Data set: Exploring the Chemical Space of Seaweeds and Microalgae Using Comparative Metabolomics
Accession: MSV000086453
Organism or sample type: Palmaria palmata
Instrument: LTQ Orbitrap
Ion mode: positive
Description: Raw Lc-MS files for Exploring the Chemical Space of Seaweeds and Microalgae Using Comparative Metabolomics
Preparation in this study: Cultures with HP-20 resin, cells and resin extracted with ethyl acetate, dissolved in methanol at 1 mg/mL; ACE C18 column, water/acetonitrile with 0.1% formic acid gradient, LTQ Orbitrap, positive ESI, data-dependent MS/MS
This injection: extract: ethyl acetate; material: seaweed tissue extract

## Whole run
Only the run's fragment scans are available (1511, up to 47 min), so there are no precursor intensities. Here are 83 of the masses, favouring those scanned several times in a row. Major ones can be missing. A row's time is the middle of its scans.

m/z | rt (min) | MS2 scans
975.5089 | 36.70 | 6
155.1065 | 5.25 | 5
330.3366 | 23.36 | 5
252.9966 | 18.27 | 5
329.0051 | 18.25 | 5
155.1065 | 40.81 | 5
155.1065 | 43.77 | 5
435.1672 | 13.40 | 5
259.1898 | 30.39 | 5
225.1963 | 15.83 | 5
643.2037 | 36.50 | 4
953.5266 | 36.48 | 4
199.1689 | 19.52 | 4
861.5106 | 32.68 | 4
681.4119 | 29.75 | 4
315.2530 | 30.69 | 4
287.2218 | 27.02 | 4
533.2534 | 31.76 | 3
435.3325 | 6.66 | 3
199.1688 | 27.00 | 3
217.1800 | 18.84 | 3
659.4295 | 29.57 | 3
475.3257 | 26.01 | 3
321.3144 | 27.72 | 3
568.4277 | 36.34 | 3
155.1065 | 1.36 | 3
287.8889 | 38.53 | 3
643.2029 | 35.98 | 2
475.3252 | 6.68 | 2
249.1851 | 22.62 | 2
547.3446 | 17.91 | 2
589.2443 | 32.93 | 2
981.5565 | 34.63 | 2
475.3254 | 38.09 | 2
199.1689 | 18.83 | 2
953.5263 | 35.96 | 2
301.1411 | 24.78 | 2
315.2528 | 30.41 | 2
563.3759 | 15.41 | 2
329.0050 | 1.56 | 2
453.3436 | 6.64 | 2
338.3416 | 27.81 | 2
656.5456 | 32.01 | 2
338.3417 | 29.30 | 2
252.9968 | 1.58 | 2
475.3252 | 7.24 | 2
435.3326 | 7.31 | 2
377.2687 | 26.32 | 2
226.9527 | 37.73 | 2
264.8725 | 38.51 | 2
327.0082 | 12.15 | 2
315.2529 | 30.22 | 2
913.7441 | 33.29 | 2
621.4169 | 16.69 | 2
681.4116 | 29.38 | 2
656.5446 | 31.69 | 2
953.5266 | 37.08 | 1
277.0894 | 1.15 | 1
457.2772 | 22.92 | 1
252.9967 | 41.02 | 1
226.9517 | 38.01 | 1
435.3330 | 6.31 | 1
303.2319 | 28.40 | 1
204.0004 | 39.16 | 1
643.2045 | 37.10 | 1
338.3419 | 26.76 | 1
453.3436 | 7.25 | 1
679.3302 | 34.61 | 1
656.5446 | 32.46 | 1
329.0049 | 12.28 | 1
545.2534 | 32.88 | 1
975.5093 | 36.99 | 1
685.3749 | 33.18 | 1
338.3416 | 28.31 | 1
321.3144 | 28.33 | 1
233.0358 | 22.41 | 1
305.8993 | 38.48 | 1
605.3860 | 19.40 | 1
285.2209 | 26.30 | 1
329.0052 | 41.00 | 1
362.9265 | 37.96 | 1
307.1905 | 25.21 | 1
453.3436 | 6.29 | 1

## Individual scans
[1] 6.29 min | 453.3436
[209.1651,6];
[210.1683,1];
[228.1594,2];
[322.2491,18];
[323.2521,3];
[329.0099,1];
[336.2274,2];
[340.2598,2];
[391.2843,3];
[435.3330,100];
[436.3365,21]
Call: [M+H]+ of C24H44N4O4; best candidate, uncertain: O=C1CCCCCNC(=O)CCCCCNC(=O)CCCCCNC(=O)CCCCCN1. (p = 0.65).
Assigned peaks:
m/z 209.1651 C12H21N2O+
m/z 322.2491 C18H32N3O2+ loss of C6H13NO2
m/z 435.3330 C24H43N4O3+ loss of H2O
Candidates for C24H44N4O4 [M+H]+, with the chance of each:
O=C1CCCCCNC(=O)CCCCCNC(=O)CCCCCNC(=O)CCCCCN1 (0.65)
something else (0.35)

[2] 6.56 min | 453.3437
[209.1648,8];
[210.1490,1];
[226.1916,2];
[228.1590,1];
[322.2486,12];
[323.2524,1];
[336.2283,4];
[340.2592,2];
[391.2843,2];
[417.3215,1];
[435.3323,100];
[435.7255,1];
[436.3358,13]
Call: [M+H]+ of C24H44N4O4; best candidate, uncertain: O=C1CCCCCNC(=O)CCCCCNC(=O)CCCCCNC(=O)CCCCCN1. (p = 0.64).
Assigned peaks:
m/z 209.1648 C12H21N2O+
m/z 322.2486 C18H32N3O2+ loss of C6H13NO2
m/z 336.2283 C18H30N3O3+ loss of C6H15NO
m/z 435.3323 C24H43N4O3+ loss of H2O
Candidates for C24H44N4O4 [M+H]+, with the chance of each:
O=C1CCCCCNC(=O)CCCCCNC(=O)CCCCCNC(=O)CCCCCN1 (0.64)
something else (0.36)

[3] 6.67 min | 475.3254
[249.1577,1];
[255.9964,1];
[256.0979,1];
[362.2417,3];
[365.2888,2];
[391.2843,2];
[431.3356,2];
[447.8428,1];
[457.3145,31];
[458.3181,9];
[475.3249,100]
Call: Elutes with scan 2, and the two masses fit one molecule, C24H44N4O4, as [M+H]+ there and [M+Na]+ here. So this ion is probably C24H44N4NaO4+.
Assigned peaks:
m/z 362.2417 C18H33N3NaO3+ loss of C6H11NO
m/z 365.2888 C18H38N4NaO2+ loss of C6H6O2
m/z 431.3356 C23H44N4NaO2+ loss of CO2
m/z 457.3145 C24H42N4NaO3+ loss of H2O
m/z 475.3249 C24H44N4NaO4+ precursor
Candidates for C24H44N4O4 [M+Na]+, with the chance of each:
O=C1CCCCCNC(=O)CCCCCNC(=O)CCCCCNC(=O)CCCCCN1 (0.25)
CC(C)CC1NC(=O)C(CC(C)C)NC(=O)C(CC(C)C)NC(=O)C(CC(C)C)NC1=O (0.16)
O=C1CCCCC(=O)NCCCCCCNC(=O)CCCCC(=O)NCCCCCCN1 (0.04)
something else (0.55)

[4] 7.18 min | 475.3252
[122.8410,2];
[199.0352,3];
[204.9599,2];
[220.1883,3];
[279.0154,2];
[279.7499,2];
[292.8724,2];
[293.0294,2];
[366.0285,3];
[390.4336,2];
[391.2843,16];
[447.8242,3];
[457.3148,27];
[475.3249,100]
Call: Likely formula C24H44N4O4 ([M+Na]+, ion C24H44N4NaO4+). This scan alone may not settle the call. (p = 0.83).
Assigned peaks:
m/z 457.3148 C24H42N4NaO3+ loss of H2O
m/z 475.3249 C24H44N4NaO4+ precursor
Candidates for C24H44N4O4 [M+Na]+, with the chance of each:
O=C1CCCCCNC(=O)CCCCCNC(=O)CCCCCNC(=O)CCCCCN1 (0.20)
CC(C)CC1NC(=O)C(CC(C)C)NC(=O)C(CC(C)C)NC(=O)C(CC(C)C)NC1=O (0.13)
O=C1CCCCC(=O)NCCCCCCNC(=O)CCCCC(=O)NCCCCCCN1 (0.03)
something else (0.64)

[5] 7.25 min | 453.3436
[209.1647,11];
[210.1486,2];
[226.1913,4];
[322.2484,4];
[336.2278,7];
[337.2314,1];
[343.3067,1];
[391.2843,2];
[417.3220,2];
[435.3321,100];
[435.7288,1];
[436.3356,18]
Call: Comes out with scan 4, and together they fit one molecule, C24H44N4O4, as [M+Na]+ there and [M+H]+ here. [M+H]+ of C24H44N4O4; best candidate, uncertain: O=C1CCCCC(=O)NCCCCCCNC(=O)CCCCC(=O)NCCCCCCN1. (p = 0.65). Class: Lactams.
Assigned peaks:
m/z 209.1647 C12H21N2O+
m/z 226.1913 C12H24N3O+
m/z 336.2278 C18H30N3O3+ loss of C6H15NO
m/z 435.3321 C24H43N4O3+ loss of H2O
Candidates for C24H44N4O4 [M+H]+, with the chance of each:
O=C1CCCCC(=O)NCCCCCCNC(=O)CCCCC(=O)NCCCCCCN1 (0.65)
O=C1CCCCCNC(=O)CCCCCNC(=O)CCCCCNC(=O)CCCCCN1 (0.08)
something else (0.27)

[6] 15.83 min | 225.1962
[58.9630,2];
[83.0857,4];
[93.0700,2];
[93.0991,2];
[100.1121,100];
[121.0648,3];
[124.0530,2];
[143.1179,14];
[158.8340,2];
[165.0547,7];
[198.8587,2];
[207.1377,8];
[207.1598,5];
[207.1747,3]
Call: Best structure, with high confidence: Dicyclohexylurea, O=C(NC1CCCCC1)NC1CCCCC1 (C13H24N2O, [M+H]+). (p = 0.94). Class: Organic carbonic acids and derivatives.
Assigned peaks:
m/z 100.1121 C6H14N+ loss of C7H11NO
m/z 143.1179 C7H15N2O+ loss of C6H10
Candidates for C13H24N2O [M+H]+, with the chance of each:
Dicyclohexylurea, O=C(NC1CCCCC1)NC1CCCCC1 (0.94)
something else (0.06)

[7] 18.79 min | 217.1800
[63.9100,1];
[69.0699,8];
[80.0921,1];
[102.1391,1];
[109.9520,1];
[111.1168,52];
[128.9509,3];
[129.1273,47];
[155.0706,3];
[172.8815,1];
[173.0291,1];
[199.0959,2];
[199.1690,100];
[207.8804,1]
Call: Likely formula C12H24O3 ([M+H]+, ion C12H25O3+). (p = 0.99).
Assigned peaks:
m/z 69.0699 C5H9+ loss of C7H16O3
m/z 111.1168 C8H15+ loss of C4H10O3
m/z 129.1273 C8H17O+ loss of C4H8O2
m/z 199.1690 C12H23O2+ loss of H2O
Candidates for C12H24O3 [M+H]+, with the chance of each:
CC(C)C(=O)OCC(C)(C)C(O)C(C)C (0.10)
3-hydroxy-2,4,4-trimethylpentyl 2-methylpropanoate, CC(C)C(=O)OCC(C)C(O)C(C)(C)C (0.03)
something else (0.87)

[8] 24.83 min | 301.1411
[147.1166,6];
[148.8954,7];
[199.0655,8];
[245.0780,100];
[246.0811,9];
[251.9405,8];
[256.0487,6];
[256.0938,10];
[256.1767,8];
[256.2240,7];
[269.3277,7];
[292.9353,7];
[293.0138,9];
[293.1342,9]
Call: Likely formula C16H22O4 ([M+Na]+, ion C16H22NaO4+). This scan alone may not settle the call. (p = 0.74).
Assigned peaks:
m/z 147.1166 C11H15+ loss of C5H7NaO4
m/z 245.0780 C12H14NaO4+ loss of C4H8
Candidates for C16H22O4 [M+Na]+, with the chance of each:
Diisobutyl phthalate, CC(C)COC(=O)c1ccccc1C(=O)OCC(C)C (0.16)
something else (0.84)

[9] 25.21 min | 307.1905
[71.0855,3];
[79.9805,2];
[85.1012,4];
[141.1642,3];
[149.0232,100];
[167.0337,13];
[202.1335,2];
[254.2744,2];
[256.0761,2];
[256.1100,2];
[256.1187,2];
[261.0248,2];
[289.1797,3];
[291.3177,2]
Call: Likely formula C18H26O4 ([M+H]+, ion C18H27O4+). (p = 0.97).
Assigned peaks:
m/z 149.0232 C8H5O3+ loss of C10H22O
m/z 167.0337 C8H7O4+ loss of C10H20

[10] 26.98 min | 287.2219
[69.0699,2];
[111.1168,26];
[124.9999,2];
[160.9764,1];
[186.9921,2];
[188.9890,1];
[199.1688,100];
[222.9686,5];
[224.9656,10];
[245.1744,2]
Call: Likely formula C16H30O4 ([M+H]+, ion C16H31O4+). (p = 1.00).
Assigned peaks:
m/z 111.1168 C8H15+ loss of C8H16O4
m/z 199.1688 C12H23O2+ loss of C4H8O2
Candidates for C16H30O4 [M+H]+, with the chance of each:
2,2,4-Trimethyl-1,3-pentadienol diisobutyrate, CC(C)C(=O)OCC(C)(C)C(OC(=O)C(C)C)C(C)C (0.19)
CCCOC(=O)C(C)(C)CCC(C)(C)C(=O)OCCC (in silico) (0.04)
dipropyl 2-(2-methylpropyl)-2-propan-2-ylpropanedioate, CCCOC(=O)C(CC(C)C)(C(=O)OCCC)C(C)C (0.03)
something else (0.74)

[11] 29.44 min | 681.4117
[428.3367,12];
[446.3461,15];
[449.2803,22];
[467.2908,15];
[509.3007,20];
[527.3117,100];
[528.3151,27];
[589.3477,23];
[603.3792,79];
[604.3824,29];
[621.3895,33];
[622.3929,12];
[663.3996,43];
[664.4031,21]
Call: [M+Na]+ of C42H58O6; best candidate, uncertain: Fucoxanthin, CC(=O)OC1CC(C)(C)C(=C=CC(C)=CC=CC(C)=CC=CC=C(C)C=CC=C(C)C(=O)CC23OC2(C)CC(O)CC3(C)C)C(C)(O)C1. (p = 0.65).
Assigned peaks:
m/z 449.2803 C31H38NaO+
m/z 467.2908 C31H40NaO2+
m/z 527.3117 C33H44NaO4+ loss of C9H14O2
m/z 603.3792 C40H52NaO3+ loss of C2H6O3
m/z 621.3895 C40H54NaO4+ loss of C2H4O2
Candidates for C42H58O6 [M+Na]+, with the chance of each:
Fucoxanthin, CC(=O)OC1CC(C)(C)C(=C=CC(C)=CC=CC(C)=CC=CC=C(C)C=CC=C(C)C(=O)CC23OC2(C)CC(O)CC3(C)C)C(C)(O)C1 (0.65)
CC(=O)OC1CC(C)(C)C2(C=CC(C)=CC=CC(C)=CC=CC=C(C)C=CC=C(C)C(=O)CC34OC3(C)CC(O)CC4(C)C)OC2(C)C1 (0.03)
something else (0.32)

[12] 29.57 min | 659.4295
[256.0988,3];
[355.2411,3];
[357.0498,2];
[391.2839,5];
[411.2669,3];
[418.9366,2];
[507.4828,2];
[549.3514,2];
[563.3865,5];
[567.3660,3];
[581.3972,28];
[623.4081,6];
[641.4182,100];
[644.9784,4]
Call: Best structure, with high confidence: Fucoxanthin, CC(=O)OC1CC(C)(C)C(=C=CC(C)=CC=CC(C)=CC=CC=C(C)C=CC=C(C)C(=O)CC23OC2(C)CC(O)CC3(C)C)C(C)(O)C1 (C42H58O6, [M+H]+). (p = 0.92).
Assigned peaks:
m/z 391.2839 C24H39O4+
m/z 581.3972 C40H53O3+ loss of C2H6O3
m/z 623.4081 C42H55O4+ loss of 2 H2O
m/z 641.4182 C42H57O5+ loss of H2O
Candidates for C42H58O6 [M+H]+, with the chance of each:
Fucoxanthin, CC(=O)OC1CC(C)(C)C(=C=CC(C)=CC=CC(C)=CC=CC=C(C)C=CC=C(C)C(=O)CC23OC2(C)CC(O)CC3(C)C)C(C)(O)C1 (0.92)
something else (0.08)

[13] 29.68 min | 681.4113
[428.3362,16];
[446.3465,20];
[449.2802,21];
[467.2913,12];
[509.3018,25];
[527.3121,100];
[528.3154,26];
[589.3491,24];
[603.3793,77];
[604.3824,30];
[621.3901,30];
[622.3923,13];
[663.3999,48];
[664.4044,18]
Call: [M+Na]+ of C42H58O6; best candidate, uncertain: Fucoxanthin, CC(=O)OC1CC(C)(C)C(=C=CC(C)=CC=CC(C)=CC=CC=C(C)C=CC=C(C)C(=O)CC23OC2(C)CC(O)CC3(C)C)C(C)(O)C1. (p = 0.64).
Assigned peaks:
m/z 449.2802 C31H38NaO+
m/z 467.2913 C31H40NaO2+
m/z 509.3018 C33H42NaO3+ loss of C9H16O3
m/z 527.3121 C33H44NaO4+ loss of C9H14O2
m/z 589.3491 C35H50NaO6+ loss of C7H8
m/z 603.3793 C40H52NaO3+ loss of C2H6O3
m/z 621.3901 C40H54NaO4+ loss of C2H4O2
Candidates for C42H58O6 [M+Na]+, with the chance of each:
Fucoxanthin, CC(=O)OC1CC(C)(C)C(=C=CC(C)=CC=CC(C)=CC=CC=C(C)C=CC=C(C)C(=O)CC23OC2(C)CC(O)CC3(C)C)C(C)(O)C1 (0.64)
CC(=O)OC1CC(C)(C)C2(C=CC(C)=CC=CC(C)=CC=CC=C(C)C=CC=C(C)C(=O)CC34OC3(C)CC(O)CC4(C)C)OC2(C)C1 (0.03)
something else (0.33)

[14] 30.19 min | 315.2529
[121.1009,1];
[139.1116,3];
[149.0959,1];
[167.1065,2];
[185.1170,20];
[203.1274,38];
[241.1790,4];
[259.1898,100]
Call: [M+H]+ of C18H34O4, probably Dibutyl sebacate, CCCCOC(=O)CCCCCCCCC(=O)OCCCC. (p = 0.87). Class: Fatty Acyls.
Assigned peaks:
m/z 185.1170 C10H17O3+ loss of C8H18O
m/z 203.1274 C10H19O4+ loss of C8H16
m/z 241.1790 C14H25O3+ loss of C4H10O
m/z 259.1898 C14H27O4+ loss of C4H8
Candidates for C18H34O4 [M+H]+, with the chance of each:
Dibutyl sebacate, CCCCOC(=O)CCCCCCCCC(=O)OCCCC (0.87)
something else (0.13)

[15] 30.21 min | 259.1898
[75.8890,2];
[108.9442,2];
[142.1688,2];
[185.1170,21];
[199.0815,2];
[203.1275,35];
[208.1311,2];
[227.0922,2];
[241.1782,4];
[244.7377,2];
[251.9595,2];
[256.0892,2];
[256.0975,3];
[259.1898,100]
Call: Likely formula C14H26O4 ([M+H]+, ion C14H27O4+). This scan alone may not settle the call. (p = 0.79).
Assigned peaks:
m/z 185.1170 C10H17O3+ loss of C4H10O
m/z 203.1275 C10H19O4+ loss of C4H8
m/z 259.1898 C14H27O4+ precursor
Candidates for C14H26O4 [M+H]+, with the chance of each:
dibutyladipate, CCCCOC(=O)CCCCC(=O)OCCCC (0.08)
Diisobutyl adipate, CC(C)COC(=O)CCCCC(=O)OCC(C)C (0.04)
10-butoxy-10-oxodecanoic acid, CCCCOC(=O)CCCCCCCCC(=O)O (in silico) (0.03)
something else (0.85)

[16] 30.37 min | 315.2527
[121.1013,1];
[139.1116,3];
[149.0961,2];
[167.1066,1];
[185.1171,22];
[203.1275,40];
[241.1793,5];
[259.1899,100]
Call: [M+H]+ of C18H34O4, probably Dibutyl sebacate, CCCCOC(=O)CCCCCCCCC(=O)OCCCC. (p = 0.87). Class: Fatty Acyls.
Assigned peaks:
m/z 185.1171 C10H17O3+ loss of C8H18O
m/z 203.1275 C10H19O4+ loss of C8H16
m/z 241.1793 C14H25O3+ loss of C4H10O
m/z 259.1899 C14H27O4+ loss of C4H8
Candidates for C18H34O4 [M+H]+, with the chance of each:
Dibutyl sebacate, CCCCOC(=O)CCCCCCCCC(=O)OCCCC (0.87)
something else (0.13)

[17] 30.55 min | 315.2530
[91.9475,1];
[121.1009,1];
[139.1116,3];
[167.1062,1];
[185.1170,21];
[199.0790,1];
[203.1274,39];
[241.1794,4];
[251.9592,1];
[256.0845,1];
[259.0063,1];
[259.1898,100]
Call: [M+H]+ of C18H34O4, probably Dibutyl sebacate, CCCCOC(=O)CCCCCCCCC(=O)OCCCC. (p = 0.87).
Assigned peaks:
m/z 185.1170 C10H17O3+ loss of C8H18O
m/z 203.1274 C10H19O4+ loss of C8H16
m/z 241.1794 C14H25O3+ loss of C4H10O
m/z 259.1898 C14H27O4+ loss of C4H8
Candidates for C18H34O4 [M+H]+, with the chance of each:
Dibutyl sebacate, CCCCOC(=O)CCCCCCCCC(=O)OCCCC (0.87)
something else (0.13)

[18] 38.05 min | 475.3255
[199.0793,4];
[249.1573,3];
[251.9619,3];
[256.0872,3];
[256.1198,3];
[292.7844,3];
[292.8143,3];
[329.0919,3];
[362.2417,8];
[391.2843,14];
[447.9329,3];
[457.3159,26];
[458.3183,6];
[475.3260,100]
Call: Likely formula C24H44N4O4 ([M+Na]+, ion C24H44N4NaO4+). This scan alone may not settle the call. (p = 0.83).
Assigned peaks:
m/z 199.0793 C5H12N4NaO3+
m/z 249.1573 C12H22N2NaO2+
m/z 256.1198 C15H16N2O2+•
m/z 362.2417 C18H33N3NaO3+ loss of C6H11NO
m/z 457.3159 C24H42N4NaO3+ loss of H2O
m/z 475.3260 C24H44N4NaO4+ precursor
Candidates for C24H44N4O4 [M+Na]+, with the chance of each:
O=C1CCCCCNC(=O)CCCCCNC(=O)CCCCCNC(=O)CCCCCN1 (0.20)
CC(C)CC1NC(=O)C(CC(C)C)NC(=O)C(CC(C)C)NC(=O)C(CC(C)C)NC1=O (0.13)
O=C1CCCCC(=O)NCCCCCCNC(=O)CCCCC(=O)NCCCCCCN1 (0.03)
something else (0.64)

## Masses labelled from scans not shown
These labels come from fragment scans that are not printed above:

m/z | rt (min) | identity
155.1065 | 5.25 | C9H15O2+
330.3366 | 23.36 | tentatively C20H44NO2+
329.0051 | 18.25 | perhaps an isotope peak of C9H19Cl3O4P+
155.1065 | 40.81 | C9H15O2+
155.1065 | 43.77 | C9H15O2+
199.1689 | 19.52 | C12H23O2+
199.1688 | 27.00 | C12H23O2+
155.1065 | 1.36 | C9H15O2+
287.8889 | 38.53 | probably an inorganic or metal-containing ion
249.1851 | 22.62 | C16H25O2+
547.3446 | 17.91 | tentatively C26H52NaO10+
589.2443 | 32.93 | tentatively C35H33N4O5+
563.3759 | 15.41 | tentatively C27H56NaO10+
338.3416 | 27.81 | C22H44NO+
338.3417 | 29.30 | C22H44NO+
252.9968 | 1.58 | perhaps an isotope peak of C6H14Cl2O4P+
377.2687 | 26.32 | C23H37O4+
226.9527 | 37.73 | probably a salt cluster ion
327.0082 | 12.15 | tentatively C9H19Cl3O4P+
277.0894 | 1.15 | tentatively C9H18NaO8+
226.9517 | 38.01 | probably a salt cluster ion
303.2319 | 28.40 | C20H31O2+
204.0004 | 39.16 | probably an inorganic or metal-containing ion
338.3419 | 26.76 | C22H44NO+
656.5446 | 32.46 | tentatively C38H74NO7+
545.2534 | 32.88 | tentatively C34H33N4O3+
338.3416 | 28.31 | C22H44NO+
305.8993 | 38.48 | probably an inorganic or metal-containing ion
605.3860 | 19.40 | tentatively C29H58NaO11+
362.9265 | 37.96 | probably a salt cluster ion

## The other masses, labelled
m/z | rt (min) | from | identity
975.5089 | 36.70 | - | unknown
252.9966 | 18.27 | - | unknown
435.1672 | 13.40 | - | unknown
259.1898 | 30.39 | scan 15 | probably C14H26O4 [M+H]+
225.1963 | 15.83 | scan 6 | Dicyclohexylurea, C13H24N2O [M+H]+, usually a lab contaminant
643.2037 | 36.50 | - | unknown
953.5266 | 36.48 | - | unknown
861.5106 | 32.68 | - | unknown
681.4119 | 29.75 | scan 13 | tentatively Fucoxanthin, C42H58O6 [M+Na]+
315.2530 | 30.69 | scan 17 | likely Dibutyl sebacate, C18H34O4 [M+H]+, usually a lab contaminant
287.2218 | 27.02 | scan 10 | probably C16H30O4 [M+H]+
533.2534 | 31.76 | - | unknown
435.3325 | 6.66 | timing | probably [M+H-H2O]+ of the molecule that gives 453.3436 (tentatively O=C1CCCCCNC(=O)CCCCCNC(=O)CCCCCNC(=O)CCCCCN1), usually a lab contaminant
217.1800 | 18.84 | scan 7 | probably C12H24O3 [M+H]+
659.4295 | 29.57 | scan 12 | Fucoxanthin, C42H58O6 [M+H]+
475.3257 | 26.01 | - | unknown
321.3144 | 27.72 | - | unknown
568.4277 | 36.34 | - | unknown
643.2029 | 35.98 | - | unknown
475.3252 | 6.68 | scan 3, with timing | probably [M+Na]+ of the molecule that gives 453.3436 (tentatively O=C1CCCCCNC(=O)CCCCCNC(=O)CCCCCNC(=O)CCCCCN1), usually a lab contaminant
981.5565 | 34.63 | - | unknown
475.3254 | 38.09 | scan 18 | probably C24H44N4O4 [M+Na]+
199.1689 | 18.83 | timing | probably [M+H-H2O]+ of the molecule that gives 217.1800 (C12H24O3)
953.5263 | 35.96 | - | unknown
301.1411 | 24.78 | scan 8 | probably C16H22O4 [M+Na]+
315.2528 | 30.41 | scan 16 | likely Dibutyl sebacate, C18H34O4 [M+H]+, usually a lab contaminant
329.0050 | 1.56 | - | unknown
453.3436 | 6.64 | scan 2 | tentatively O=C1CCCCCNC(=O)CCCCCNC(=O)CCCCCNC(=O)CCCCCN1, C24H44N4O4 [M+H]+, usually a lab contaminant
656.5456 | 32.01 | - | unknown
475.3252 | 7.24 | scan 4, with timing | probably [M+Na]+ of the molecule that gives 453.3436 (tentatively O=C1CCCCC(=O)NCCCCCCNC(=O)CCCCC(=O)NCCCCCCN1), usually a lab contaminant
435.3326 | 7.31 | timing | probably [M+H-H2O]+ of the molecule that gives 453.3436 (tentatively O=C1CCCCC(=O)NCCCCCCNC(=O)CCCCC(=O)NCCCCCCN1), usually a lab contaminant
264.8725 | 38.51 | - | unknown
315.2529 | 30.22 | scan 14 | likely Dibutyl sebacate, C18H34O4 [M+H]+, usually a lab contaminant
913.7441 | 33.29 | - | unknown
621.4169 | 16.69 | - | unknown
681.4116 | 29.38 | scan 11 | tentatively Fucoxanthin, C42H58O6 [M+Na]+
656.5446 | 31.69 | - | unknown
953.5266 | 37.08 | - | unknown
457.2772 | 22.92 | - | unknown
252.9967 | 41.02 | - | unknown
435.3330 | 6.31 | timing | probably [M+H-H2O]+ of the molecule that gives 453.3436 (tentatively O=C1CCCCCNC(=O)CCCCCNC(=O)CCCCCNC(=O)CCCCCN1), usually a lab contaminant
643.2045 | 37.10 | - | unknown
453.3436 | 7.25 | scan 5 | tentatively O=C1CCCCC(=O)NCCCCCCNC(=O)CCCCC(=O)NCCCCCCN1, C24H44N4O4 [M+H]+, usually a lab contaminant
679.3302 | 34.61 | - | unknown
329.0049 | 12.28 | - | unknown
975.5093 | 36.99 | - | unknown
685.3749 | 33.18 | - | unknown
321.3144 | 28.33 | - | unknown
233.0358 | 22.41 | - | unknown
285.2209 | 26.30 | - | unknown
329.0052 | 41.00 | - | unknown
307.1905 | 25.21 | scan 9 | probably C18H26O4 [M+H]+
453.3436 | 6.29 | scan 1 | tentatively O=C1CCCCCNC(=O)CCCCCNC(=O)CCCCCNC(=O)CCCCCN1, C24H44N4O4 [M+H]+, usually a lab contaminant

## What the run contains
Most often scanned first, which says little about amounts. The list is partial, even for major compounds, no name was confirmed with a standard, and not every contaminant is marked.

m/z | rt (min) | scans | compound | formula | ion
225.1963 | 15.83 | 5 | Dicyclohexylurea, usually a lab contaminant | C13H24N2O | [M+H]+
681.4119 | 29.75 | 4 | tentatively Fucoxanthin | C42H58O6 | [M+Na]+
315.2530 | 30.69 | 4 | likely Dibutyl sebacate, usually a lab contaminant | C18H34O4 | [M+H]+
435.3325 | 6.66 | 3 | tentatively O=C1CCCCCNC(=O)CCCCCNC(=O)CCCCCNC(=O)CCCCCN1, usually a lab contaminant | C24H44N4O4 | probably [M+H-H2O]+
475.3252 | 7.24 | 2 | tentatively O=C1CCCCC(=O)NCCCCCCNC(=O)CCCCC(=O)NCCCCCCN1, usually a lab contaminant | C24H44N4O4 | probably [M+Na]+